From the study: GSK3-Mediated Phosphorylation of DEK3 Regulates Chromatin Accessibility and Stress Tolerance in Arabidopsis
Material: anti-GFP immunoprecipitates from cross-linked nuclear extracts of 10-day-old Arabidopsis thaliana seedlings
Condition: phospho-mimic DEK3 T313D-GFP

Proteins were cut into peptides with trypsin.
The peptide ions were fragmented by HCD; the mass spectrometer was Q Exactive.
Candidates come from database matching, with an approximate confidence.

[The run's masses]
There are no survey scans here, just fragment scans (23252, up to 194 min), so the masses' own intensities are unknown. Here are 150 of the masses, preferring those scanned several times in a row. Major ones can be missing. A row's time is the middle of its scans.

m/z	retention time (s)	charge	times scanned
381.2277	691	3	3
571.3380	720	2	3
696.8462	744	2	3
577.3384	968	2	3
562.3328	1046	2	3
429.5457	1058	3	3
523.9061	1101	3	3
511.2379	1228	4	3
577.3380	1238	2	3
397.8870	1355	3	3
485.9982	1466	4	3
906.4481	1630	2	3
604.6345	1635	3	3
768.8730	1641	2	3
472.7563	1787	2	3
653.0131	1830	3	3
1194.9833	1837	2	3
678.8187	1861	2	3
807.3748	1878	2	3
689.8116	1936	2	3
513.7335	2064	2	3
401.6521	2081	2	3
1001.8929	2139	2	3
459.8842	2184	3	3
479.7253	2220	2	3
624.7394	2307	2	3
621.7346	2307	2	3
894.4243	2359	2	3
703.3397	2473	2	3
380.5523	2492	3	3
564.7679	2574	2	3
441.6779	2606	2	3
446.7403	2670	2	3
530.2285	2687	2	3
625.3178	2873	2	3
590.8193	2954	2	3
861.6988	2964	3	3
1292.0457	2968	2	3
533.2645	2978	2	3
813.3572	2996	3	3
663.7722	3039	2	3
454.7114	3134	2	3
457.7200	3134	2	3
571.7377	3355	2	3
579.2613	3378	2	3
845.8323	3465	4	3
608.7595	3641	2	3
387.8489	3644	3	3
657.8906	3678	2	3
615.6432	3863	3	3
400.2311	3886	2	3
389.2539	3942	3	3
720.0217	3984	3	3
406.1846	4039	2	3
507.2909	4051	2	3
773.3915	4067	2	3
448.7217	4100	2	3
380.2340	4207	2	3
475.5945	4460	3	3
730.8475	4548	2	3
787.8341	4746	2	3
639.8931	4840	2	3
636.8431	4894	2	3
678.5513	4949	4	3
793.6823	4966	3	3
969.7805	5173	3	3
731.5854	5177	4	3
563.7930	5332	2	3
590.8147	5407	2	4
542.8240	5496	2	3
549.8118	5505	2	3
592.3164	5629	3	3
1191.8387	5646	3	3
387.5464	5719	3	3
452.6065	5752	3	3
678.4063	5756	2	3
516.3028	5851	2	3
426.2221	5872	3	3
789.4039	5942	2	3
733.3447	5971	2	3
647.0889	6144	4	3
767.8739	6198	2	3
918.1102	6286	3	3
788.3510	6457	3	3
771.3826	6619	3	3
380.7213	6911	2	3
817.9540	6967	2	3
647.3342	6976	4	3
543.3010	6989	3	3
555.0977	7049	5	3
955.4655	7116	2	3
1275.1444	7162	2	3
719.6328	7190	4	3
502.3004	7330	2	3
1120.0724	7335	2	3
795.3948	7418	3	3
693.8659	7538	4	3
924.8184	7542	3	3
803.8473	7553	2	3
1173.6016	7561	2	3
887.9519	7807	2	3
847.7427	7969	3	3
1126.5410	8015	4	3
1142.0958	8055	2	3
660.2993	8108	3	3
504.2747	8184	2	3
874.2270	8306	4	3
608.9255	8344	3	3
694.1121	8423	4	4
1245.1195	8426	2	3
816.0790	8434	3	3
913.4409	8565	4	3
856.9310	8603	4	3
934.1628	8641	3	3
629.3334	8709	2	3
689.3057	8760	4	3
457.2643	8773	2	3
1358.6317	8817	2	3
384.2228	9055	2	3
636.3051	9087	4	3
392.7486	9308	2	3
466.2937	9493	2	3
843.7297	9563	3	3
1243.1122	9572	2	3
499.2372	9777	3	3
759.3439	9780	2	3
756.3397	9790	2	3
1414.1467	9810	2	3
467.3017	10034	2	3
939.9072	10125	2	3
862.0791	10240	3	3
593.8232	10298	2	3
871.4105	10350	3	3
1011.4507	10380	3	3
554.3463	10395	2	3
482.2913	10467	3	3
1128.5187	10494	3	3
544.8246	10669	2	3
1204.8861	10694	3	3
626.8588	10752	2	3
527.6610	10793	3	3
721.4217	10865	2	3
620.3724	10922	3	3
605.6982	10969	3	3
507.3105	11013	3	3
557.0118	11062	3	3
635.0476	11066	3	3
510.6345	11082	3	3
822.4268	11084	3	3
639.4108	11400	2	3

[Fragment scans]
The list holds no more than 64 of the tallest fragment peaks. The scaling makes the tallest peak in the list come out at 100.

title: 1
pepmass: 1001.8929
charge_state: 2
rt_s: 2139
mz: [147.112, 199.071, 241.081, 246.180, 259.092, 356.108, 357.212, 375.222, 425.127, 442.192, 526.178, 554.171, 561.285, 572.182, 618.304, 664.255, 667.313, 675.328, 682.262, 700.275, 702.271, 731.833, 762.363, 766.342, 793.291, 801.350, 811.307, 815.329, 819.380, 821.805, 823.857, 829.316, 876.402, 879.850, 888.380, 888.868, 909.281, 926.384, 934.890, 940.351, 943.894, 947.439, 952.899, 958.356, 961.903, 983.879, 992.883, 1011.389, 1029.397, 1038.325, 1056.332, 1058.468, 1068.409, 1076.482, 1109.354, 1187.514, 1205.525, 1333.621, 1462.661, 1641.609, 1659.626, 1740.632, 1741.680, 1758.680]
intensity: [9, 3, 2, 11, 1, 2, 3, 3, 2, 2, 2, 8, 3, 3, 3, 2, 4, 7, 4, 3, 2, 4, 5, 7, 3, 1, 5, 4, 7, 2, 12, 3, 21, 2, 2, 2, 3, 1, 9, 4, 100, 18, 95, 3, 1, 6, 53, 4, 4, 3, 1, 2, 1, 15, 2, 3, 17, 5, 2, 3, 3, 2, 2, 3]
Fragment assignments: [(147.112, "y1 +K"), (246.180, "y2 +V"), (375.222, "y3 +E"), (561.285, "y5 +GE"), (618.304, "y6 +G"), (675.328, "y7 +G"), (762.363, "y8 +S"), (819.380, "y9 +G"), (876.402, "y10 +G"), (947.439, "y11 +A"), (1076.482, "y12 +E"), (1205.525, "y13 +E"), (1333.621, "y14 +K"), (667.313, "y14^2"), (1462.661, "y15 +E"), (731.833, "y15^2"), (815.329, "y16^2 +S[+79.9663]"), (259.092, "b2 +EE"), (1056.332, "b8"), (357.212, "y3-H2O"), (1058.468, "y12-H2O"), (1187.514, "y13-H2O"), (766.342, "y16-H3PO4^2"), (823.857, "y17-H3PO4^2"), (888.380, "y18-H3PO4^2"), (241.081, "b2-H2O"), (356.108, "b3-H2O"), (572.182, "b5-H3PO4"), (700.275, "b6-H3PO4"), (829.316, "b7-H3PO4"), (909.281, "b7-H2O"), (958.356, "b8-H3PO4"), (1038.325, "b8-H2O"), (1029.397, "b9-H3PO4"), (1109.354, "b9-H2O"), (1659.626, "b17-H3PO4"), (1758.680, "b18-H3PO4"), (879.850, "b18-H3PO4^2"), (952.899, "precursor-H3PO4^2"), (992.883, "precursor-H2O^2")]
Interpretation: EEDS[+79.9663]EKEEAGGSGGGEEVK
Match confidence: confident
Other candidates: nothing close
From: DEK domain-containing chromatin-associated protein 3 (DEK3, Q9SUA1)

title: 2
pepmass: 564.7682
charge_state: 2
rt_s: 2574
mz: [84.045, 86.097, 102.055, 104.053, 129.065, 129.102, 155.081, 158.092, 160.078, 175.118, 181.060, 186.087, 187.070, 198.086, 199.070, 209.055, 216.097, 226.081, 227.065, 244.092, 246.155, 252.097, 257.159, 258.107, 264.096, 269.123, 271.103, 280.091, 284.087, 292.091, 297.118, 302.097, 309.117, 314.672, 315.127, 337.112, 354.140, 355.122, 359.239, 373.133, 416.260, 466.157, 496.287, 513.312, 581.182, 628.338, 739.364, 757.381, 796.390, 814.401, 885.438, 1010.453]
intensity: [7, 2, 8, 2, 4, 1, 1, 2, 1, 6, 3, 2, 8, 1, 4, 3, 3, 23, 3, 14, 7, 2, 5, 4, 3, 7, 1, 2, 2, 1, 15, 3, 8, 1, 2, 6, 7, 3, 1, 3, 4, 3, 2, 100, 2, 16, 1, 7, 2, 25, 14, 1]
Fragment assignments: [(175.118, "y1 +R"), (246.155, "y2 +A"), (359.239, "y3 +L"), (416.260, "y4 +G"), (513.312, "y5 +P"), (257.159, "y5^2"), (628.338, "y6 +D"), (314.672, "y6^2"), (757.381, "y7 +E"), (814.401, "y8 +G"), (885.438, "y9 +A"), (244.092, "b2 +EN"), (315.127, "b3 +A"), (158.092, "y1-NH3"), (496.287, "y5-NH3"), (739.364, "y7-H2O"), (796.390, "y8-H2O"), (226.081, "b2-H2O"), (227.065, "b2-NH3"), (297.118, "b3-H2O"), (354.140, "b4-H2O"), (355.122, "b4-NH3"), (102.055, "a1"), (216.097, "a2"), (129.065, "internal AG"), (155.081, "internal PG"), (186.087, "internal NA"), (187.070, "internal GE"), (258.107, "internal AGE"), (284.087, "internal GED-H2O"), (302.097, "internal GED"), (373.133, "internal AGED"), (84.045, "imm(E-H2O)"), (86.097, "imm(L/I)")]
Interpretation: ENAGEDPGLAR
Match confidence: confident
Other candidates: nothing close

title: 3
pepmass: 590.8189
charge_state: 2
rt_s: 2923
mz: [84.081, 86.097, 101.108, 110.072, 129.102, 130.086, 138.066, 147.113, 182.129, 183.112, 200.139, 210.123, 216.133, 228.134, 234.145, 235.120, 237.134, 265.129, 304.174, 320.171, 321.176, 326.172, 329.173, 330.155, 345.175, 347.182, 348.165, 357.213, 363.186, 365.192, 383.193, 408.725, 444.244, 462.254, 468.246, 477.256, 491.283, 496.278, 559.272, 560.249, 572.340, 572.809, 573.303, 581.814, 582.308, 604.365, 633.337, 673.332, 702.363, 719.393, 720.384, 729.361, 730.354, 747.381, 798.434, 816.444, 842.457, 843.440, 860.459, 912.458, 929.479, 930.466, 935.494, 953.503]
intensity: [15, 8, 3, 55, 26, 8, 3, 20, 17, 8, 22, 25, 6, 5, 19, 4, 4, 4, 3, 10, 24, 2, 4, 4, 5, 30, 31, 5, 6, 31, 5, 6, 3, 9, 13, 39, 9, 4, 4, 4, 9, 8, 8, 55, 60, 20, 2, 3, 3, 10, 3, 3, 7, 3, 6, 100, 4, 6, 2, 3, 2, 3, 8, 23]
Fragment assignments: [(147.113, "y1 +K"), (234.145, "y2 +S"), (321.176, "y3 +S"), (491.283, "y5 +GI"), (604.365, "y6 +I"), (719.393, "y7 +D"), (816.444, "y8 +P"), (408.725, "y8^2"), (953.503, "y9 +H"), (477.256, "y9^2"), (228.134, "b2 +QV"), (365.192, "b3 +H"), (747.381, "b7"), (860.459, "b8 +I"), (129.102, "y1-H2O"), (130.086, "y1-NH3"), (216.133, "y2-H2O"), (702.363, "y7-NH3"), (798.434, "y8-H2O"), (935.494, "y9-H2O"), (468.246, "y9-H2O^2"), (210.123, "b2-H2O"), (347.182, "b3-H2O"), (348.165, "b3-NH3"), (560.249, "b5-NH3"), (673.332, "b6-NH3"), (729.361, "b7-H2O"), (730.354, "b7-NH3"), (842.457, "b8-H2O"), (843.440, "b8-NH3"), (929.479, "b9-H2O"), (930.466, "b9-NH3"), (200.139, "a2"), (581.814, "precursor-H2O^2"), (582.308, "precursor-NH3^2"), (235.120, "internal HP"), (237.134, "internal VH"), (326.172, "internal PDI"), (345.175, "internal GISS"), (383.193, "internal PDIG"), (496.278, "internal PDIGI"), (84.081, "imm(K-NH3)"), (86.097, "imm(L/I)"), (101.108, "imm(K)"), (110.072, "imm(H)")]
Interpretation: QVHPDIGISSK
Match confidence: confident
Other candidates: nothing close
From: Histone H2B.6 (H2B, O23629) (or a close relative)

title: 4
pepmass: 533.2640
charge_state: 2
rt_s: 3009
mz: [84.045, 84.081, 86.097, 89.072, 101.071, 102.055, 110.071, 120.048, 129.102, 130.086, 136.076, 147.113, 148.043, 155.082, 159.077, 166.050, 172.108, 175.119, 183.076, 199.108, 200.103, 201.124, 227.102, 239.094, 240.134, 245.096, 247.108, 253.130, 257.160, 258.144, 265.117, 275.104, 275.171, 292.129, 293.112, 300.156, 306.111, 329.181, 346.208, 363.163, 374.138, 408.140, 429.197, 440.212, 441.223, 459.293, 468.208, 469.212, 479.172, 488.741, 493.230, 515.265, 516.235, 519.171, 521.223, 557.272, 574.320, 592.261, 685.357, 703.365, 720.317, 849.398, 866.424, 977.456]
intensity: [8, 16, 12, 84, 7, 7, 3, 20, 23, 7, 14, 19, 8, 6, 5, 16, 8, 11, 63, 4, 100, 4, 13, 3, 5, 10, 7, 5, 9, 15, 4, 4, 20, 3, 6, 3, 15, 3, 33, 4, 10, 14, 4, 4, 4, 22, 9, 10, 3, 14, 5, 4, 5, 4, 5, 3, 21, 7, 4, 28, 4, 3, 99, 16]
Fragment assignments: [(147.113, "y1 +K"), (275.171, "y2 +Q"), (346.208, "y3 +A"), (459.293, "y4 +I"), (574.320, "y5 +D"), (703.365, "y6 +E"), (866.424, "y7 +Y"), (200.103, "b2 +AQ"), (363.163, "b3 +Y"), (720.317, "b6 +EDI"), (129.102, "y1-H2O"), (130.086, "y1-NH3"), (257.160, "y2-H2O"), (258.144, "y2-NH3"), (329.181, "y3-NH3"), (685.357, "y6-H2O"), (849.398, "y7-NH3"), (977.456, "y8-NH3"), (488.741, "y8-H2O^2"), (183.076, "b2-NH3"), (172.108, "a2"), (265.117, "internal YE-CO"), (275.104, "internal YE-H2O"), (292.129, "internal QY"), (293.112, "internal YE"), (300.156, "internal DIA"), (408.140, "internal YED"), (429.197, "internal EDIA"), (521.223, "internal YEDI"), (84.045, "imm(E-H2O)"), (84.081, "imm(K-NH3)"), (86.097, "imm(L/I)"), (101.071, "imm(Q)"), (102.055, "imm(E)"), (136.076, "imm(Y)")]
Interpretation: AQYEDIAQK
Match confidence: confident
Other candidates: nothing close

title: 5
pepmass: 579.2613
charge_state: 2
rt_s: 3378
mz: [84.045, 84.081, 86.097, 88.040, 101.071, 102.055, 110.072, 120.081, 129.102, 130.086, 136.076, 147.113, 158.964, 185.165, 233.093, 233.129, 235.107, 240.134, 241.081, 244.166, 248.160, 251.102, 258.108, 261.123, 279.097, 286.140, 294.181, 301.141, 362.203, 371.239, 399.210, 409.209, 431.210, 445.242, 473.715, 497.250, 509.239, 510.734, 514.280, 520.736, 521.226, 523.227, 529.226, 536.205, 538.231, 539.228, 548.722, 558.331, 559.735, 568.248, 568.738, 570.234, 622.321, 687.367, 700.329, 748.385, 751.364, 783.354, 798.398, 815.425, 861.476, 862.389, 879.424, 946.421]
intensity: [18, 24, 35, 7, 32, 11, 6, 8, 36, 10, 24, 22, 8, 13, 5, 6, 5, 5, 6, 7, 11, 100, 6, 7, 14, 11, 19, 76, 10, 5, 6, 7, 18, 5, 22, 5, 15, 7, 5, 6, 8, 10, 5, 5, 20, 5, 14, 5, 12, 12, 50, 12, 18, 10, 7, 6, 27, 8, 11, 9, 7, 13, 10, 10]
Fragment assignments: [(147.113, "y1 +K"), (248.160, "y2 +T"), (362.203, "y3 +N"), (509.239, "y4 +M[+15.9949]"), (622.321, "y5 +L"), (751.364, "y6 +E"), (879.424, "y7 +Q"), (279.097, "b2 +DY"), (129.102, "y1-H2O"), (130.086, "y1-NH3"), (445.242, "y4-CH4SO"), (687.367, "y6-CH4SO"), (815.425, "y7-CH4SO"), (862.389, "y7-NH3"), (431.210, "y7-H2O^2"), (88.040, "a1"), (251.102, "a2"), (84.045, "imm(E-H2O)"), (84.081, "imm(K-NH3)"), (86.097, "imm(L/I)"), (101.071, "imm(Q)"), (102.055, "imm(E)"), (136.076, "imm(Y)")]
Interpretation: DYQELM[+15.9949]NTK
Match confidence: confident
Other candidates: nothing close

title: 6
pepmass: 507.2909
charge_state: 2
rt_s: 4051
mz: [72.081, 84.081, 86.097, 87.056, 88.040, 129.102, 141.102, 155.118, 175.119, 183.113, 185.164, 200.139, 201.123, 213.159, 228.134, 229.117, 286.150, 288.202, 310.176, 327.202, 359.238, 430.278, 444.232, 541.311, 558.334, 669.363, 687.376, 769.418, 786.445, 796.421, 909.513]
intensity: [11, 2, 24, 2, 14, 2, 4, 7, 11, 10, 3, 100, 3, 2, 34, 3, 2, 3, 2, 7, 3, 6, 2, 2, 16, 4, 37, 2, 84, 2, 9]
Fragment assignments: [(175.119, "y1 +R"), (288.202, "y2 +I"), (359.238, "y3 +A"), (430.278, "y4 +A"), (558.334, "y5 +Q"), (687.376, "y6 +E"), (786.445, "y7 +V"), (228.134, "b2 +NI"), (327.202, "b3 +V"), (541.311, "y5-NH3"), (669.363, "y6-H2O"), (769.418, "y7-NH3"), (310.176, "b3-NH3"), (87.056, "a1"), (200.139, "a2"), (185.164, "internal IV-CO"), (201.123, "internal VE-CO"), (213.159, "internal IV"), (229.117, "internal VE"), (72.081, "imm(V)"), (86.097, "imm(L/I)")]
Interpretation: NIVEQAAIR
Match confidence: confident
Other candidates: nothing close
From: Small ribosomal subunit protein eS26y (RPS26A, P49206) (or a close relative)

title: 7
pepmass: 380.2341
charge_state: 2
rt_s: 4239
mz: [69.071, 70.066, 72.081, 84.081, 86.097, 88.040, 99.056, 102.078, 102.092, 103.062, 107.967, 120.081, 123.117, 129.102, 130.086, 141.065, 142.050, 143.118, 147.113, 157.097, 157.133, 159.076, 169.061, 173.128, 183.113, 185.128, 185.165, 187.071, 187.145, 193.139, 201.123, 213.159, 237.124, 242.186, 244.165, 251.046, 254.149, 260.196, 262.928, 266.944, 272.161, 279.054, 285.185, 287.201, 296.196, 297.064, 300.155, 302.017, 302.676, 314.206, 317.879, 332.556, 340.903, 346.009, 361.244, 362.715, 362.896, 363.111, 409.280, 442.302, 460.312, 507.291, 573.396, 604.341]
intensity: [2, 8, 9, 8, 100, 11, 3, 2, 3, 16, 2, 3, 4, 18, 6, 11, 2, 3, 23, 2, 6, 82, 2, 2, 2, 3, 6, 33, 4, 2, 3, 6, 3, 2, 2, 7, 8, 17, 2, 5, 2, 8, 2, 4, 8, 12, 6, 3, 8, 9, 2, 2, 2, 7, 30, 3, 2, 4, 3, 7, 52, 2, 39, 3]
Fragment assignments: [(147.113, "y1 +K"), (260.196, "y2 +L"), (361.244, "y3 +T"), (460.312, "y4 +V"), (573.396, "y5 +I"), (287.201, "y5^2"), (187.071, "b2 +DA"), (300.155, "b3 +I"), (129.102, "y1-H2O"), (130.086, "y1-NH3"), (242.186, "y2-H2O"), (442.302, "y4-H2O"), (314.206, "y6-NH3^2"), (169.061, "b2-H2O"), (88.040, "a1"), (159.076, "a2"), (272.161, "a3"), (157.133, "internal AI-CO"), (173.128, "internal VT-CO"), (183.113, "internal VT-H2O"), (185.128, "internal AI"), (185.165, "internal IV-CO"), (201.123, "internal VT"), (213.159, "internal IV"), (72.081, "imm(V)"), (84.081, "imm(K-NH3)"), (86.097, "imm(L/I)")]
Interpretation: DAIVTLK
Match confidence: fairly confident
Other candidates: nothing close
From: Histone H1.2 (At2g30620, P26569) (or a close relative)

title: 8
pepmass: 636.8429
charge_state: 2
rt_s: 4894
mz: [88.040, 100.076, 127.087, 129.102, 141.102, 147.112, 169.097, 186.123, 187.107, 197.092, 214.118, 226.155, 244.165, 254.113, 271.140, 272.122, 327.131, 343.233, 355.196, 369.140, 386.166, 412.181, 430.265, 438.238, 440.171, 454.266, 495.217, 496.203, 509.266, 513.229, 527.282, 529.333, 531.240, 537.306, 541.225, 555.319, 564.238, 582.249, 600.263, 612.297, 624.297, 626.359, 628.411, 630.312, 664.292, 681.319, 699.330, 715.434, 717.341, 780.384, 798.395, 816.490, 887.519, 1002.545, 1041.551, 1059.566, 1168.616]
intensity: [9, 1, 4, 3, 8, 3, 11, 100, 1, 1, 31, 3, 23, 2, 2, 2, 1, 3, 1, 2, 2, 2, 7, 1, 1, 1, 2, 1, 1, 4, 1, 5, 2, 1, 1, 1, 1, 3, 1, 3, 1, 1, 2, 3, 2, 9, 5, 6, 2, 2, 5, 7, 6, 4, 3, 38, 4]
Fragment assignments: [(147.112, "y1 +K"), (244.165, "y2 +P"), (343.233, "y3 +V"), (430.265, "y4 +S"), (529.333, "y5 +V"), (715.434, "y7 +SV"), (887.519, "y9 +AT"), (1002.545, "y10 +D"), (1059.566, "y11 +G"), (214.118, "b2 +NV"), (271.140, "b3 +G"), (386.166, "b4 +D"), (129.102, "y1-H2O"), (226.155, "y2-H2O"), (1041.551, "y11-H2O"), (197.092, "b2-NH3"), (254.113, "b3-NH3"), (369.140, "b4-NH3"), (541.225, "b6-NH3"), (186.123, "a2"), (169.097, "internal SV-H2O"), (187.107, "internal SV"), (272.122, "internal VGD"), (88.040, "imm(D)")]
Interpretation: NVGDATSVVSVPK
Match confidence: confident
Other candidates: nothing close
From: Sister chromatid cohesion protein PDS5 homolog A (PDS5A, B6EUB3)

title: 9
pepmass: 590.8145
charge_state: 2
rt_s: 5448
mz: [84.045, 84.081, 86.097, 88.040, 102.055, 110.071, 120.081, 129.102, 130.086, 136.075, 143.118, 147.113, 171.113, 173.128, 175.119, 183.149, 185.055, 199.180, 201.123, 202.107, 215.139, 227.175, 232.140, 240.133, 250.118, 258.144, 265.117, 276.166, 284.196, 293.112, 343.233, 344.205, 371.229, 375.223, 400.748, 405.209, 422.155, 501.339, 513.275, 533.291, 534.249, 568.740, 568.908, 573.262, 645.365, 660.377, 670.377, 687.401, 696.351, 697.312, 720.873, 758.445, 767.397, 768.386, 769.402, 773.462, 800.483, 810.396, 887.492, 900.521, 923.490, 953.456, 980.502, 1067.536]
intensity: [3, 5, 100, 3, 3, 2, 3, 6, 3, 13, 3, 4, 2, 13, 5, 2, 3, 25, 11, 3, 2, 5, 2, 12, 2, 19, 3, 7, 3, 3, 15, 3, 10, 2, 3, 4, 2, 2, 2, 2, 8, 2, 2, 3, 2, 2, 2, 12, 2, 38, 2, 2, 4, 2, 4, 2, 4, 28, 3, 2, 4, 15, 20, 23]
Fragment assignments: [(175.119, "y1 +R"), (276.166, "y2 +T"), (405.209, "y3 +E"), (534.249, "y4 +E"), (697.312, "y5 +Y"), (810.396, "y6 +I"), (923.490, "y7 +L"), (980.502, "y8 +G"), (1067.536, "y9 +S"), (201.123, "b2 +IS"), (258.144, "b3 +G"), (371.229, "b4 +L"), (240.133, "b3-H2O"), (173.128, "a2"), (343.233, "a4"), (143.118, "internal GL-CO"), (171.113, "internal GL"), (199.180, "internal LI-CO"), (227.175, "internal LI"), (265.117, "internal YE-CO"), (284.196, "internal GLI"), (293.112, "internal YE"), (422.155, "internal YEE"), (84.045, "imm(E-H2O)"), (86.097, "imm(L/I)"), (102.055, "imm(E)"), (136.075, "imm(Y)")]
Interpretation: ISGLIYEETR
Match confidence: confident
Other candidates: nothing close
From: Histone H4 (At1g07660, P59259)

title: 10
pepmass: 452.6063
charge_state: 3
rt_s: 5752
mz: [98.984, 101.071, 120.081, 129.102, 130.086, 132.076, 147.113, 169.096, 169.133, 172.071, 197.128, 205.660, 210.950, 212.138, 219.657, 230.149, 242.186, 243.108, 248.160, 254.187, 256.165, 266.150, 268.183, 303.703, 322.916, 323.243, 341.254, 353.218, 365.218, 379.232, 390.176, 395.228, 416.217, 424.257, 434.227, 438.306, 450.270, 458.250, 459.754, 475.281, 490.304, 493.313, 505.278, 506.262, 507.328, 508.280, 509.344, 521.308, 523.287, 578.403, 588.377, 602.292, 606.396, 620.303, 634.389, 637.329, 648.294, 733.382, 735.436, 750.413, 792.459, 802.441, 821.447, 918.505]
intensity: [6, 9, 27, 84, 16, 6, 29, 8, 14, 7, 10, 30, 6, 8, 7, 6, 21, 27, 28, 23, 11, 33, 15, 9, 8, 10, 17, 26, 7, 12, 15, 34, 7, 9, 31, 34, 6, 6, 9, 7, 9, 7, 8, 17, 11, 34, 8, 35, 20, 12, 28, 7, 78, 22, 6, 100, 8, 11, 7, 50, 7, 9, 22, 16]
Fragment assignments: [(147.113, "y1 +K"), (248.160, "y2 +T"), (395.228, "y3 +F"), (523.287, "y4 +Q"), (637.329, "y5 +N"), (750.413, "y6 +L"), (821.447, "y7 +A"), (918.505, "y8 +P"), (459.754, "y8^2"), (508.280, "y9^2 +P"), (242.186, "b2 +LK"), (341.254, "b3 +V"), (438.306, "b4 +P"), (219.657, "b4^2"), (268.183, "b5^2 +P"), (606.396, "b6 +A"), (303.703, "b6^2"), (129.102, "y1-H2O"), (130.086, "y1-NH3"), (230.149, "y2-H2O"), (505.278, "y4-H2O"), (506.262, "y4-NH3"), (620.303, "y5-NH3"), (733.382, "y6-NH3"), (323.243, "b3-H2O"), (578.403, "a6"), (169.096, "internal PA"), (169.133, "internal VP-CO"), (197.128, "internal VP"), (243.108, "internal NQ"), (266.150, "internal PPA"), (365.218, "internal VPPA"), (379.232, "internal PPAL"), (390.176, "internal NQF"), (101.071, "imm(Q)"), (120.081, "imm(F)")]
Interpretation: LKVPPALNQFTK
Match confidence: confident
Other candidates: nothing close
From: Large ribosomal subunit protein eL8z (RPL7AA, P49692) (or a close relative)

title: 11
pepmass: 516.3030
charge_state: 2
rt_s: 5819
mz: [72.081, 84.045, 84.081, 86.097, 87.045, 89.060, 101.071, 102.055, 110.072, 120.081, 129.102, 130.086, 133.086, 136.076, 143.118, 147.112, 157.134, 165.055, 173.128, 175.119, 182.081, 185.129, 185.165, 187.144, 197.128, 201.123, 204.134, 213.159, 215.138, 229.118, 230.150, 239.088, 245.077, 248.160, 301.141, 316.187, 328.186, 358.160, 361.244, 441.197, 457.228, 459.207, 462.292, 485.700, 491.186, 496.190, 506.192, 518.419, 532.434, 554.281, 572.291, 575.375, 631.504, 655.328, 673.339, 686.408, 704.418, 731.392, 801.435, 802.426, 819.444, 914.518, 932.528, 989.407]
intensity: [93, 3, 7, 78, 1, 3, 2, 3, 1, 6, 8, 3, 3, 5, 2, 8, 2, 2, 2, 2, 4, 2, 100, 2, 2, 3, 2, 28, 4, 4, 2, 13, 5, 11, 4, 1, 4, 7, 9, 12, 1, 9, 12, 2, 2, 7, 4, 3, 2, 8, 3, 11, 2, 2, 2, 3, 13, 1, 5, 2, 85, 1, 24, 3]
Fragment assignments: [(147.112, "y1 +K"), (248.160, "y2 +T"), (361.244, "y3 +L"), (462.292, "y4 +T"), (575.375, "y5 +L"), (704.418, "y6 +E"), (819.444, "y7 +D"), (932.528, "y8 +L"), (213.159, "b2 +VL"), (328.186, "b3 +D"), (457.228, "b4 +E"), (129.102, "y1-H2O"), (130.086, "y1-NH3"), (230.150, "y2-H2O"), (686.408, "y6-H2O"), (801.435, "y7-H2O"), (914.518, "y8-H2O"), (185.165, "a2"), (187.144, "internal LT-CO"), (197.128, "internal LT-H2O"), (201.123, "internal LD-CO"), (215.138, "internal LT"), (229.118, "internal LD"), (245.077, "internal DE"), (316.187, "internal TLT"), (358.160, "internal LDE"), (459.207, "internal DELT"), (72.081, "imm(V)"), (84.045, "imm(E-H2O)"), (84.081, "imm(K-NH3)"), (86.097, "imm(L/I)"), (102.055, "imm(E)")]
Interpretation: VLDELTLTK
Match confidence: confident
Other candidates: nothing close

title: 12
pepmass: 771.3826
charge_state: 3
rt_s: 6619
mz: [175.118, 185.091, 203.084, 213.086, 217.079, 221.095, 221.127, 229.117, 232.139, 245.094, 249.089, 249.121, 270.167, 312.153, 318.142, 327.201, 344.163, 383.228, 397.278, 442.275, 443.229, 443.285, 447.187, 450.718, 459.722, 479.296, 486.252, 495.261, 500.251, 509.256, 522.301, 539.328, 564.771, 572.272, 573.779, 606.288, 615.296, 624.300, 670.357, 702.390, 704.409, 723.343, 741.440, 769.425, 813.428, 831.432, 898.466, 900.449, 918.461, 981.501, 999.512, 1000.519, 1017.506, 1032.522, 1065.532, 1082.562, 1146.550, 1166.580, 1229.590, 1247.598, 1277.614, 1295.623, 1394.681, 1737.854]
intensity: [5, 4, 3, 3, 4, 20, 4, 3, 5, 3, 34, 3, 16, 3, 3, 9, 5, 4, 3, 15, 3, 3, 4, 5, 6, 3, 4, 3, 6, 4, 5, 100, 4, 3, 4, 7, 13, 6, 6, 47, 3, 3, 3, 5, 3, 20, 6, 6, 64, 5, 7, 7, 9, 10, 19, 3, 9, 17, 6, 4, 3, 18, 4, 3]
Fragment assignments: [(175.118, "y1 +R"), (232.139, "y2 +G"), (442.275, "y4 +PL"), (539.328, "y5 +P"), (270.167, "y5^2"), (702.390, "y6 +Y"), (831.432, "y7 +E"), (918.461, "y8 +S"), (1065.532, "y9 +F"), (1166.580, "y10 +T"), (1295.623, "y11 +E"), (1737.854, "y15"), (1032.522, "y18^2 +PTK"), (249.089, "b2 +M[+15.9949]T"), (447.187, "b4 +PT"), (459.722, "b8^2"), (1017.506, "b9 +V"), (509.256, "b9^2"), (1146.550, "b10 +E"), (573.779, "b10^2"), (1247.598, "b11 +T"), (624.300, "b11^2"), (522.301, "y5-NH3"), (813.428, "y7-H2O"), (1277.614, "y11-H2O"), (1000.519, "y18-CH4SO^2"), (185.091, "b2-CH4SO"), (450.718, "b8-H2O^2"), (500.251, "b9-H2O^2"), (564.771, "b10-H2O^2"), (1229.590, "b11-H2O"), (615.296, "b11-H2O^2"), (221.095, "a2"), (217.079, "internal SE"), (221.127, "internal TF-CO"), (229.117, "internal VE"), (245.094, "internal PM[+15.9949]"), (249.121, "internal TF"), (327.201, "internal PTK"), (344.163, "internal PM[+15.9949]V"), (443.229, "internal PM[+15.9949]VV"), (572.272, "internal PM[+15.9949]VVE"), (670.357, "internal PTKPM[+15.9949]V")]
Interpretation: M[+15.9949]TPTKPM[+15.9949]VVETFSEYPPLGR
Match confidence: confident
Other candidates: nothing close
From: Elongation factor 1-alpha 1 (A1, P0DH99)

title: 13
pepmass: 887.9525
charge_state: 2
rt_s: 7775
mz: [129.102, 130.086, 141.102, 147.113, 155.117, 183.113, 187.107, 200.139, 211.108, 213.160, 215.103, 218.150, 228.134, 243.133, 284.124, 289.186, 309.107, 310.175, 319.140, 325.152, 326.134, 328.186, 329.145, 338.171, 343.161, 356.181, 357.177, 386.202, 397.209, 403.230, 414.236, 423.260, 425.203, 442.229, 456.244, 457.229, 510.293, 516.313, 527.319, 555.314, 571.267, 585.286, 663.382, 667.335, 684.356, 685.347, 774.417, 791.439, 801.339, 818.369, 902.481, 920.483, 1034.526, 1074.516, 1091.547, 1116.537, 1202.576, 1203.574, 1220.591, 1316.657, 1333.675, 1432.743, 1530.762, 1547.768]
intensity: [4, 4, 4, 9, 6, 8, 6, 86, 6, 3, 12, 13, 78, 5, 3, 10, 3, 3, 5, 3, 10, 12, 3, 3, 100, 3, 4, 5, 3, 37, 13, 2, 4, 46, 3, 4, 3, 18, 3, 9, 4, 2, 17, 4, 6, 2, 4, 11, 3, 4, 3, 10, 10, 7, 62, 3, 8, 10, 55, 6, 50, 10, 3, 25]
Fragment assignments: [(147.113, "y1 +K"), (218.150, "y2 +A"), (289.186, "y3 +A"), (403.230, "y4 +N"), (516.313, "y5 +I"), (663.382, "y6 +F"), (791.439, "y7 +Q"), (920.483, "y8 +E"), (1034.526, "y9 +N"), (1091.547, "y10 +G"), (1220.591, "y11 +E"), (1333.675, "y12 +L"), (667.335, "y12^2"), (1432.743, "y13 +V"), (1547.768, "y14 +D"), (228.134, "b2 +NI"), (343.161, "b3 +D"), (442.229, "b4 +V"), (555.314, "b5 +L"), (684.356, "b6 +E"), (129.102, "y1-H2O"), (130.086, "y1-NH3"), (386.202, "y4-NH3"), (774.417, "y7-NH3"), (902.481, "y8-H2O"), (1074.516, "y10-NH3"), (1202.576, "y11-H2O"), (1203.574, "y11-NH3"), (1316.657, "y12-NH3"), (211.108, "b2-NH3"), (325.152, "b3-H2O"), (326.134, "b3-NH3"), (425.203, "b4-NH3"), (200.139, "a2"), (414.236, "a4"), (527.319, "a5"), (187.107, "internal DV-CO"), (213.160, "internal VL"), (215.103, "internal DV"), (243.133, "internal LE"), (328.186, "internal IDV"), (457.229, "internal DVLE")]
Interpretation: NIDVLEGNEQFINAAK
Match confidence: confident
Other candidates: nothing close
From: Trypsin (P00761, Sus scrofa), a common contaminant

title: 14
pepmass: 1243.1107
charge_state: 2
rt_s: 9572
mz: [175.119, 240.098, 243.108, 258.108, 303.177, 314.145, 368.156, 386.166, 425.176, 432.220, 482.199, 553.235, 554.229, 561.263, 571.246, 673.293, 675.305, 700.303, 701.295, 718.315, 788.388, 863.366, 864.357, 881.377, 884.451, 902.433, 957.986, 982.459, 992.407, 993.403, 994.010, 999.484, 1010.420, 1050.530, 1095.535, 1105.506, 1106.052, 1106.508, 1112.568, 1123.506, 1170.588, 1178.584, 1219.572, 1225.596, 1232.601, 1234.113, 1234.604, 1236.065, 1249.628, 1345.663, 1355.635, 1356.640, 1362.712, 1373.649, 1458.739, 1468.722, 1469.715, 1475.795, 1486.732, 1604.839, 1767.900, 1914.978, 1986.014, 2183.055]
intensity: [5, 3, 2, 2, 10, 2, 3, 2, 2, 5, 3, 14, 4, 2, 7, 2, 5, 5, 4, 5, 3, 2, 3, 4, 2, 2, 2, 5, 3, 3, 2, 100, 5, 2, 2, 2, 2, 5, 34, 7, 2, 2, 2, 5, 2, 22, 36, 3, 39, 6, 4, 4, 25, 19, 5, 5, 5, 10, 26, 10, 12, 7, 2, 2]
Fragment assignments: [(175.119, "y1 +R"), (303.177, "y2 +Q"), (432.220, "y3 +E"), (561.263, "y4 +E"), (675.305, "y5 +N"), (788.388, "y6 +L"), (902.433, "y7 +N"), (999.484, "y8 +P"), (1112.568, "y9 +L"), (1249.628, "y10 +H"), (1362.712, "y11 +L"), (1475.795, "y12 +I"), (1604.839, "y13 +E"), (1767.900, "y14 +Y"), (884.451, "y14^2"), (1914.978, "y15 +F"), (957.986, "y15^2"), (1986.014, "y16 +A"), (1050.530, "y17^2 +N"), (1178.584, "y19^2 +QQ"), (258.108, "b2 +EQ"), (386.166, "b3 +Q"), (571.246, "b5 +NA"), (718.315, "b6 +F"), (881.377, "b7 +Y"), (1010.420, "b8 +E"), (1123.506, "b9 +I"), (1373.649, "b11 +LH"), (1486.732, "b12 +L"), (2183.055, "b18"), (982.459, "y8-NH3"), (1095.535, "y9-NH3"), (1232.601, "y10-NH3"), (1106.052, "y18-NH3^2"), (240.098, "b2-H2O"), (368.156, "b3-H2O"), (482.199, "b4-H2O"), (553.235, "b5-H2O"), (700.303, "b6-H2O"), (701.295, "b6-NH3"), (863.366, "b7-H2O"), (864.357, "b7-NH3"), (992.407, "b8-H2O"), (993.403, "b8-NH3"), (1219.572, "b10-NH3"), (1355.635, "b11-H2O"), (1468.722, "b12-H2O"), (1469.715, "b12-NH3"), (1458.739, "a12"), (1234.113, "precursor-H2O^2"), (1234.604, "precursor-NH3^2"), (243.108, "internal QN"), (314.145, "internal QNA"), (1356.640, "b11-H2O 13C")]
Interpretation: EQQNAFYEILHLPNLNEEQR
Match confidence: confident
Other candidates: nothing close
From: Immunoglobulin G-binding protein A (spa, P38507, Staphylococcus aureus), a common contaminant

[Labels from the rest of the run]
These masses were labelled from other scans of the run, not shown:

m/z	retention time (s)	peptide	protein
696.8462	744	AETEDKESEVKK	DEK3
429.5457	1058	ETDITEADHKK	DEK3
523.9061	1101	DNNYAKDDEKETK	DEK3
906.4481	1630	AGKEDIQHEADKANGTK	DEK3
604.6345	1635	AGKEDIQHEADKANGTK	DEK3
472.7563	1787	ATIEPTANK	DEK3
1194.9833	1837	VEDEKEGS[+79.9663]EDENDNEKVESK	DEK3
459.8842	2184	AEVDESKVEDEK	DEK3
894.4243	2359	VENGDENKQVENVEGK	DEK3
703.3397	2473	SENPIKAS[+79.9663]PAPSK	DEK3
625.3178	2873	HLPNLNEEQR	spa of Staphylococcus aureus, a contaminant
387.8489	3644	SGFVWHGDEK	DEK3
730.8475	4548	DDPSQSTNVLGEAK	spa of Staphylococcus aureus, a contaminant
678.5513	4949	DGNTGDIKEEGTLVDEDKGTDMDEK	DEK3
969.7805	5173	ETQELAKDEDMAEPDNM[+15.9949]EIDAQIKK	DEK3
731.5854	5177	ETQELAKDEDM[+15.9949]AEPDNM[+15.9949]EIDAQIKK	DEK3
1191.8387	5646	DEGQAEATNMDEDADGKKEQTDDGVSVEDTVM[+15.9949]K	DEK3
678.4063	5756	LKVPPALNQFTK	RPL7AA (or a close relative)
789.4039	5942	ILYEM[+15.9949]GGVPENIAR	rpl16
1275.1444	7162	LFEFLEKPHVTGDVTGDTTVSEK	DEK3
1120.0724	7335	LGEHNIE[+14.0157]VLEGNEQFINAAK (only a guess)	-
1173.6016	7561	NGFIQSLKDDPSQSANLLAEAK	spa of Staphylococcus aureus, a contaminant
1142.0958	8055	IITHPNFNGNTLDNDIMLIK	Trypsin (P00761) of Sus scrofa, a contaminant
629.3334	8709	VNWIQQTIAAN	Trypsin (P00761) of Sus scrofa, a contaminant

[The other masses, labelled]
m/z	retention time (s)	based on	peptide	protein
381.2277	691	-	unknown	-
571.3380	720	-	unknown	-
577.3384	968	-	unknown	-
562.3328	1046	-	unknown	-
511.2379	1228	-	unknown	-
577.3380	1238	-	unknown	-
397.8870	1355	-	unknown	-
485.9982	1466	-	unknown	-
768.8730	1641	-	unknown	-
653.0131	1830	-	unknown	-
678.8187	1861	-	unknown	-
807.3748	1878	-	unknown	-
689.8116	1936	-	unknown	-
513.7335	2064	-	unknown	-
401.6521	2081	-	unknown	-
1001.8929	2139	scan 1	EEDS[+79.9663]EKEEAGGSGGGEEVK	DEK3
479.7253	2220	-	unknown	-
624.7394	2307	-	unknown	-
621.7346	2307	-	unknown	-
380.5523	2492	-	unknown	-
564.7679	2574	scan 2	ENAGEDPGLAR	-
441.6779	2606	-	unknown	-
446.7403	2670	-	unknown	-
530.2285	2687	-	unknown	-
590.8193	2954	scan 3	QVHPDIGISSK	H2B (or a close relative)
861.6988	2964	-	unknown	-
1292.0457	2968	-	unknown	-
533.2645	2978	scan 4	AQYEDIAQK	-
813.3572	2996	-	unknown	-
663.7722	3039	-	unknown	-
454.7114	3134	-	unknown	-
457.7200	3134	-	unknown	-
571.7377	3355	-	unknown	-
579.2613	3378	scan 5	DYQELM[+15.9949]NTK	-
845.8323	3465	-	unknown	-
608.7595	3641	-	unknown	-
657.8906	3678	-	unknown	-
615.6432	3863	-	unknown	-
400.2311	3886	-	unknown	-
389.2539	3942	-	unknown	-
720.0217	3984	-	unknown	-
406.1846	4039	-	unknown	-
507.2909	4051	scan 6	NIVEQAAIR	RPS26A (or a close relative)
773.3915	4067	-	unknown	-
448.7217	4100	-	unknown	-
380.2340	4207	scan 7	DAIVTLK	At2g30620 (or a close relative)
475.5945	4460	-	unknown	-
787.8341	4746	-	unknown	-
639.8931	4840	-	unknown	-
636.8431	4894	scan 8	NVGDATSVVSVPK	PDS5A
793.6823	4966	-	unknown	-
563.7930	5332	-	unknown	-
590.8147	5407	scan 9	ISGLIYEETR	At1g07660
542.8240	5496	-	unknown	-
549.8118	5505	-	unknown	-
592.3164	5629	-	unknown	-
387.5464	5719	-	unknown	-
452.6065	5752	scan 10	LKVPPALNQFTK	RPL7AA (or a close relative)
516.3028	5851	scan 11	VLDELTLTK	-
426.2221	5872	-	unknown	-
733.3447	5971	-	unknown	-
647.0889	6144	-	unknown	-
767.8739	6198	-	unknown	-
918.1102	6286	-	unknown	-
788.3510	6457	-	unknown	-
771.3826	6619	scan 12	M[+15.9949]TPTKPM[+15.9949]VVETFSEYPPLGR	A1
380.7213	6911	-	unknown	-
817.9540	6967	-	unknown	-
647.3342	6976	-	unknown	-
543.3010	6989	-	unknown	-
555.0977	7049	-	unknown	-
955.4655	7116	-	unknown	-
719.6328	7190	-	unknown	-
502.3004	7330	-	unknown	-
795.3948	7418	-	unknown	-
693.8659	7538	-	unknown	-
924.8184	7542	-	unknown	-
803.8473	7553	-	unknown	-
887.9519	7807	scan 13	NIDVLEGNEQFINAAK	Trypsin (P00761) of Sus scrofa, a contaminant
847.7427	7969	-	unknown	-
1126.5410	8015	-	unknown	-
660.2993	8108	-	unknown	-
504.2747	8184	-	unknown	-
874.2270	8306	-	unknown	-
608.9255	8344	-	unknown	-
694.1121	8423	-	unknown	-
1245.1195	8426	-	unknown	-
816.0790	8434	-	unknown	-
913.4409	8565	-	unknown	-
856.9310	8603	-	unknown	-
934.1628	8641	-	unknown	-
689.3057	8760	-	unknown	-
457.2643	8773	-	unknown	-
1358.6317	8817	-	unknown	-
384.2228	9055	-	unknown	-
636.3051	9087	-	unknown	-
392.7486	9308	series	probably a PEG-type polymer or detergent, in a series 44.026 Da apart in neutral mass	-
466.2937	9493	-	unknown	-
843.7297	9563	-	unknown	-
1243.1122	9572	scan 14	EQQNAFYEILHLPNLNEEQR	spa of Staphylococcus aureus, a contaminant
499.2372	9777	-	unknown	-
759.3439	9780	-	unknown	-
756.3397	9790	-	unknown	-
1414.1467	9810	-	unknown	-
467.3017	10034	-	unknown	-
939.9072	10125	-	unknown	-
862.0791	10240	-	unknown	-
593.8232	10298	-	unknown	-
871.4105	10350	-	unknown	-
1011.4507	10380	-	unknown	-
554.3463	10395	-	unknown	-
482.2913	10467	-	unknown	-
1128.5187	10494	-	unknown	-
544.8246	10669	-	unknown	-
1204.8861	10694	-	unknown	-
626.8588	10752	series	probably a PEG-type polymer or detergent, in a series 44.026 Da apart in neutral mass	-
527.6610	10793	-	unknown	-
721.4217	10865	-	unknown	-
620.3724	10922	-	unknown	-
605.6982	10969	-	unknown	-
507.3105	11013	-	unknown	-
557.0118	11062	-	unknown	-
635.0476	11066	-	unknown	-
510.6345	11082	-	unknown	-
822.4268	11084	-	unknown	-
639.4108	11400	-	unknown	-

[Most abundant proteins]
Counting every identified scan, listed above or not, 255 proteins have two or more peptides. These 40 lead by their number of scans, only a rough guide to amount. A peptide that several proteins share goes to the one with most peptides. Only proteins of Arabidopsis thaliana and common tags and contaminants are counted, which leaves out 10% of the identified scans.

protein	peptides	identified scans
DEK domain-containing chromatin-associated protein 3 (DEK3, Q9SUA1)	180	2230
Immunoglobulin G-binding protein A (spa, P38507, Staphylococcus aureus), a common contaminant	74	547
Green fluorescent protein (GFP, P42212, Aequorea victoria)	22	324
Trypsin (P00761, Sus scrofa), a common contaminant	23	320
Large ribosomal subunit protein uL3z (ARP1, P17094)	23	66
Sister chromatid cohesion protein PDS5 homolog A (PDS5A, B6EUB3)	31	52
Large ribosomal subunit protein eL8z (RPL7AA, P49692)	15	49
Histone H4 (At1g07660, P59259)	9	46
Large ribosomal subunit protein uL23y (RPL23AB, Q9M3C3) (or a close relative)	13	41
Small ribosomal subunit protein eS8z (RPS8A, Q93VG5)	11	40
Large ribosomal subunit protein eL6y (RPL6B, Q9C9C6) (or a close relative)	15	34
Small ribosomal subunit protein eS4x (RPS4D, Q8VYK6)	13	32
Large ribosomal subunit protein eL15z (RPL15A, O23515) (or a close relative)	10	32
Ubiquitin-ribosomal protein eS31y fusion protein (RPS27AB, P59232) (or a close relative)	8	30
Histone H2B.6 (H2B, O23629)	7	30
Ribulose bisphosphate carboxylase large chain (rbcL, O03042)	15	28
Nucleolin 1 (NUCL1, Q9FVQ1)	14	27
Large ribosomal subunit protein uL4z (RPL4A, Q9SF40)	13	26
Large ribosomal subunit protein uL24z (RPL26A, P51414)	10	25
DEK domain-containing chromatin-associated protein 4 (DEK4, F4K4Y5)	16	24
Large ribosomal subunit protein eL13z (RPL13B, P41127)	9	24
Large ribosomal subunit protein uL29z (RPL35A, Q9SF53)	7	24
Putative DNA-binding protein At1g48610 (At1g48610, Q94AD1)	11	21
Small ribosomal subunit protein uS4z (RPS9B, Q9LXG1)	10	21
Small ribosomal subunit protein eS6y (RPS6B, P51430)	9	21
Elongation factor 1-alpha 1 (A1, P0DH99)	12	20
Large ribosomal subunit protein uL18z (RPL5A, Q8LBI1)	11	20
Small ribosomal subunit protein eS1z (RPS3AA, Q9CAV0)	11	20
Large ribosomal subunit protein uL16z (RPL10A, Q93VT9)	10	20
Histone H1.2 (At2g30620, P26569)	9	20
Large ribosomal subunit protein eL20y (RPL18AB, P51418)	7	19
Large ribosomal subunit protein uL2z (RPL8A, P46286)	7	19
Small ribosomal subunit protein eS17z (RPS17A, P49205) (or a close relative)	7	18
Large ribosomal subunit protein uL6z/uL6y (RPL9B, P49209)	9	17
Small ribosomal subunit protein uS4c (rps4, P56799)	7	17
Large ribosomal subunit protein eL27x (RPL27C, P51419)	5	17
Large ribosomal subunit protein eL18x (RPL18C, Q940B0)	7	15
Small ribosomal subunit protein eS24z (RPS24A, Q9SS17)	4	15
Probable nucleolar protein 5-2 (NOP5-2, Q9MAB3)	11	14
Nucleolar protein 56 (At1g56110, A0A178WNA8)	11	14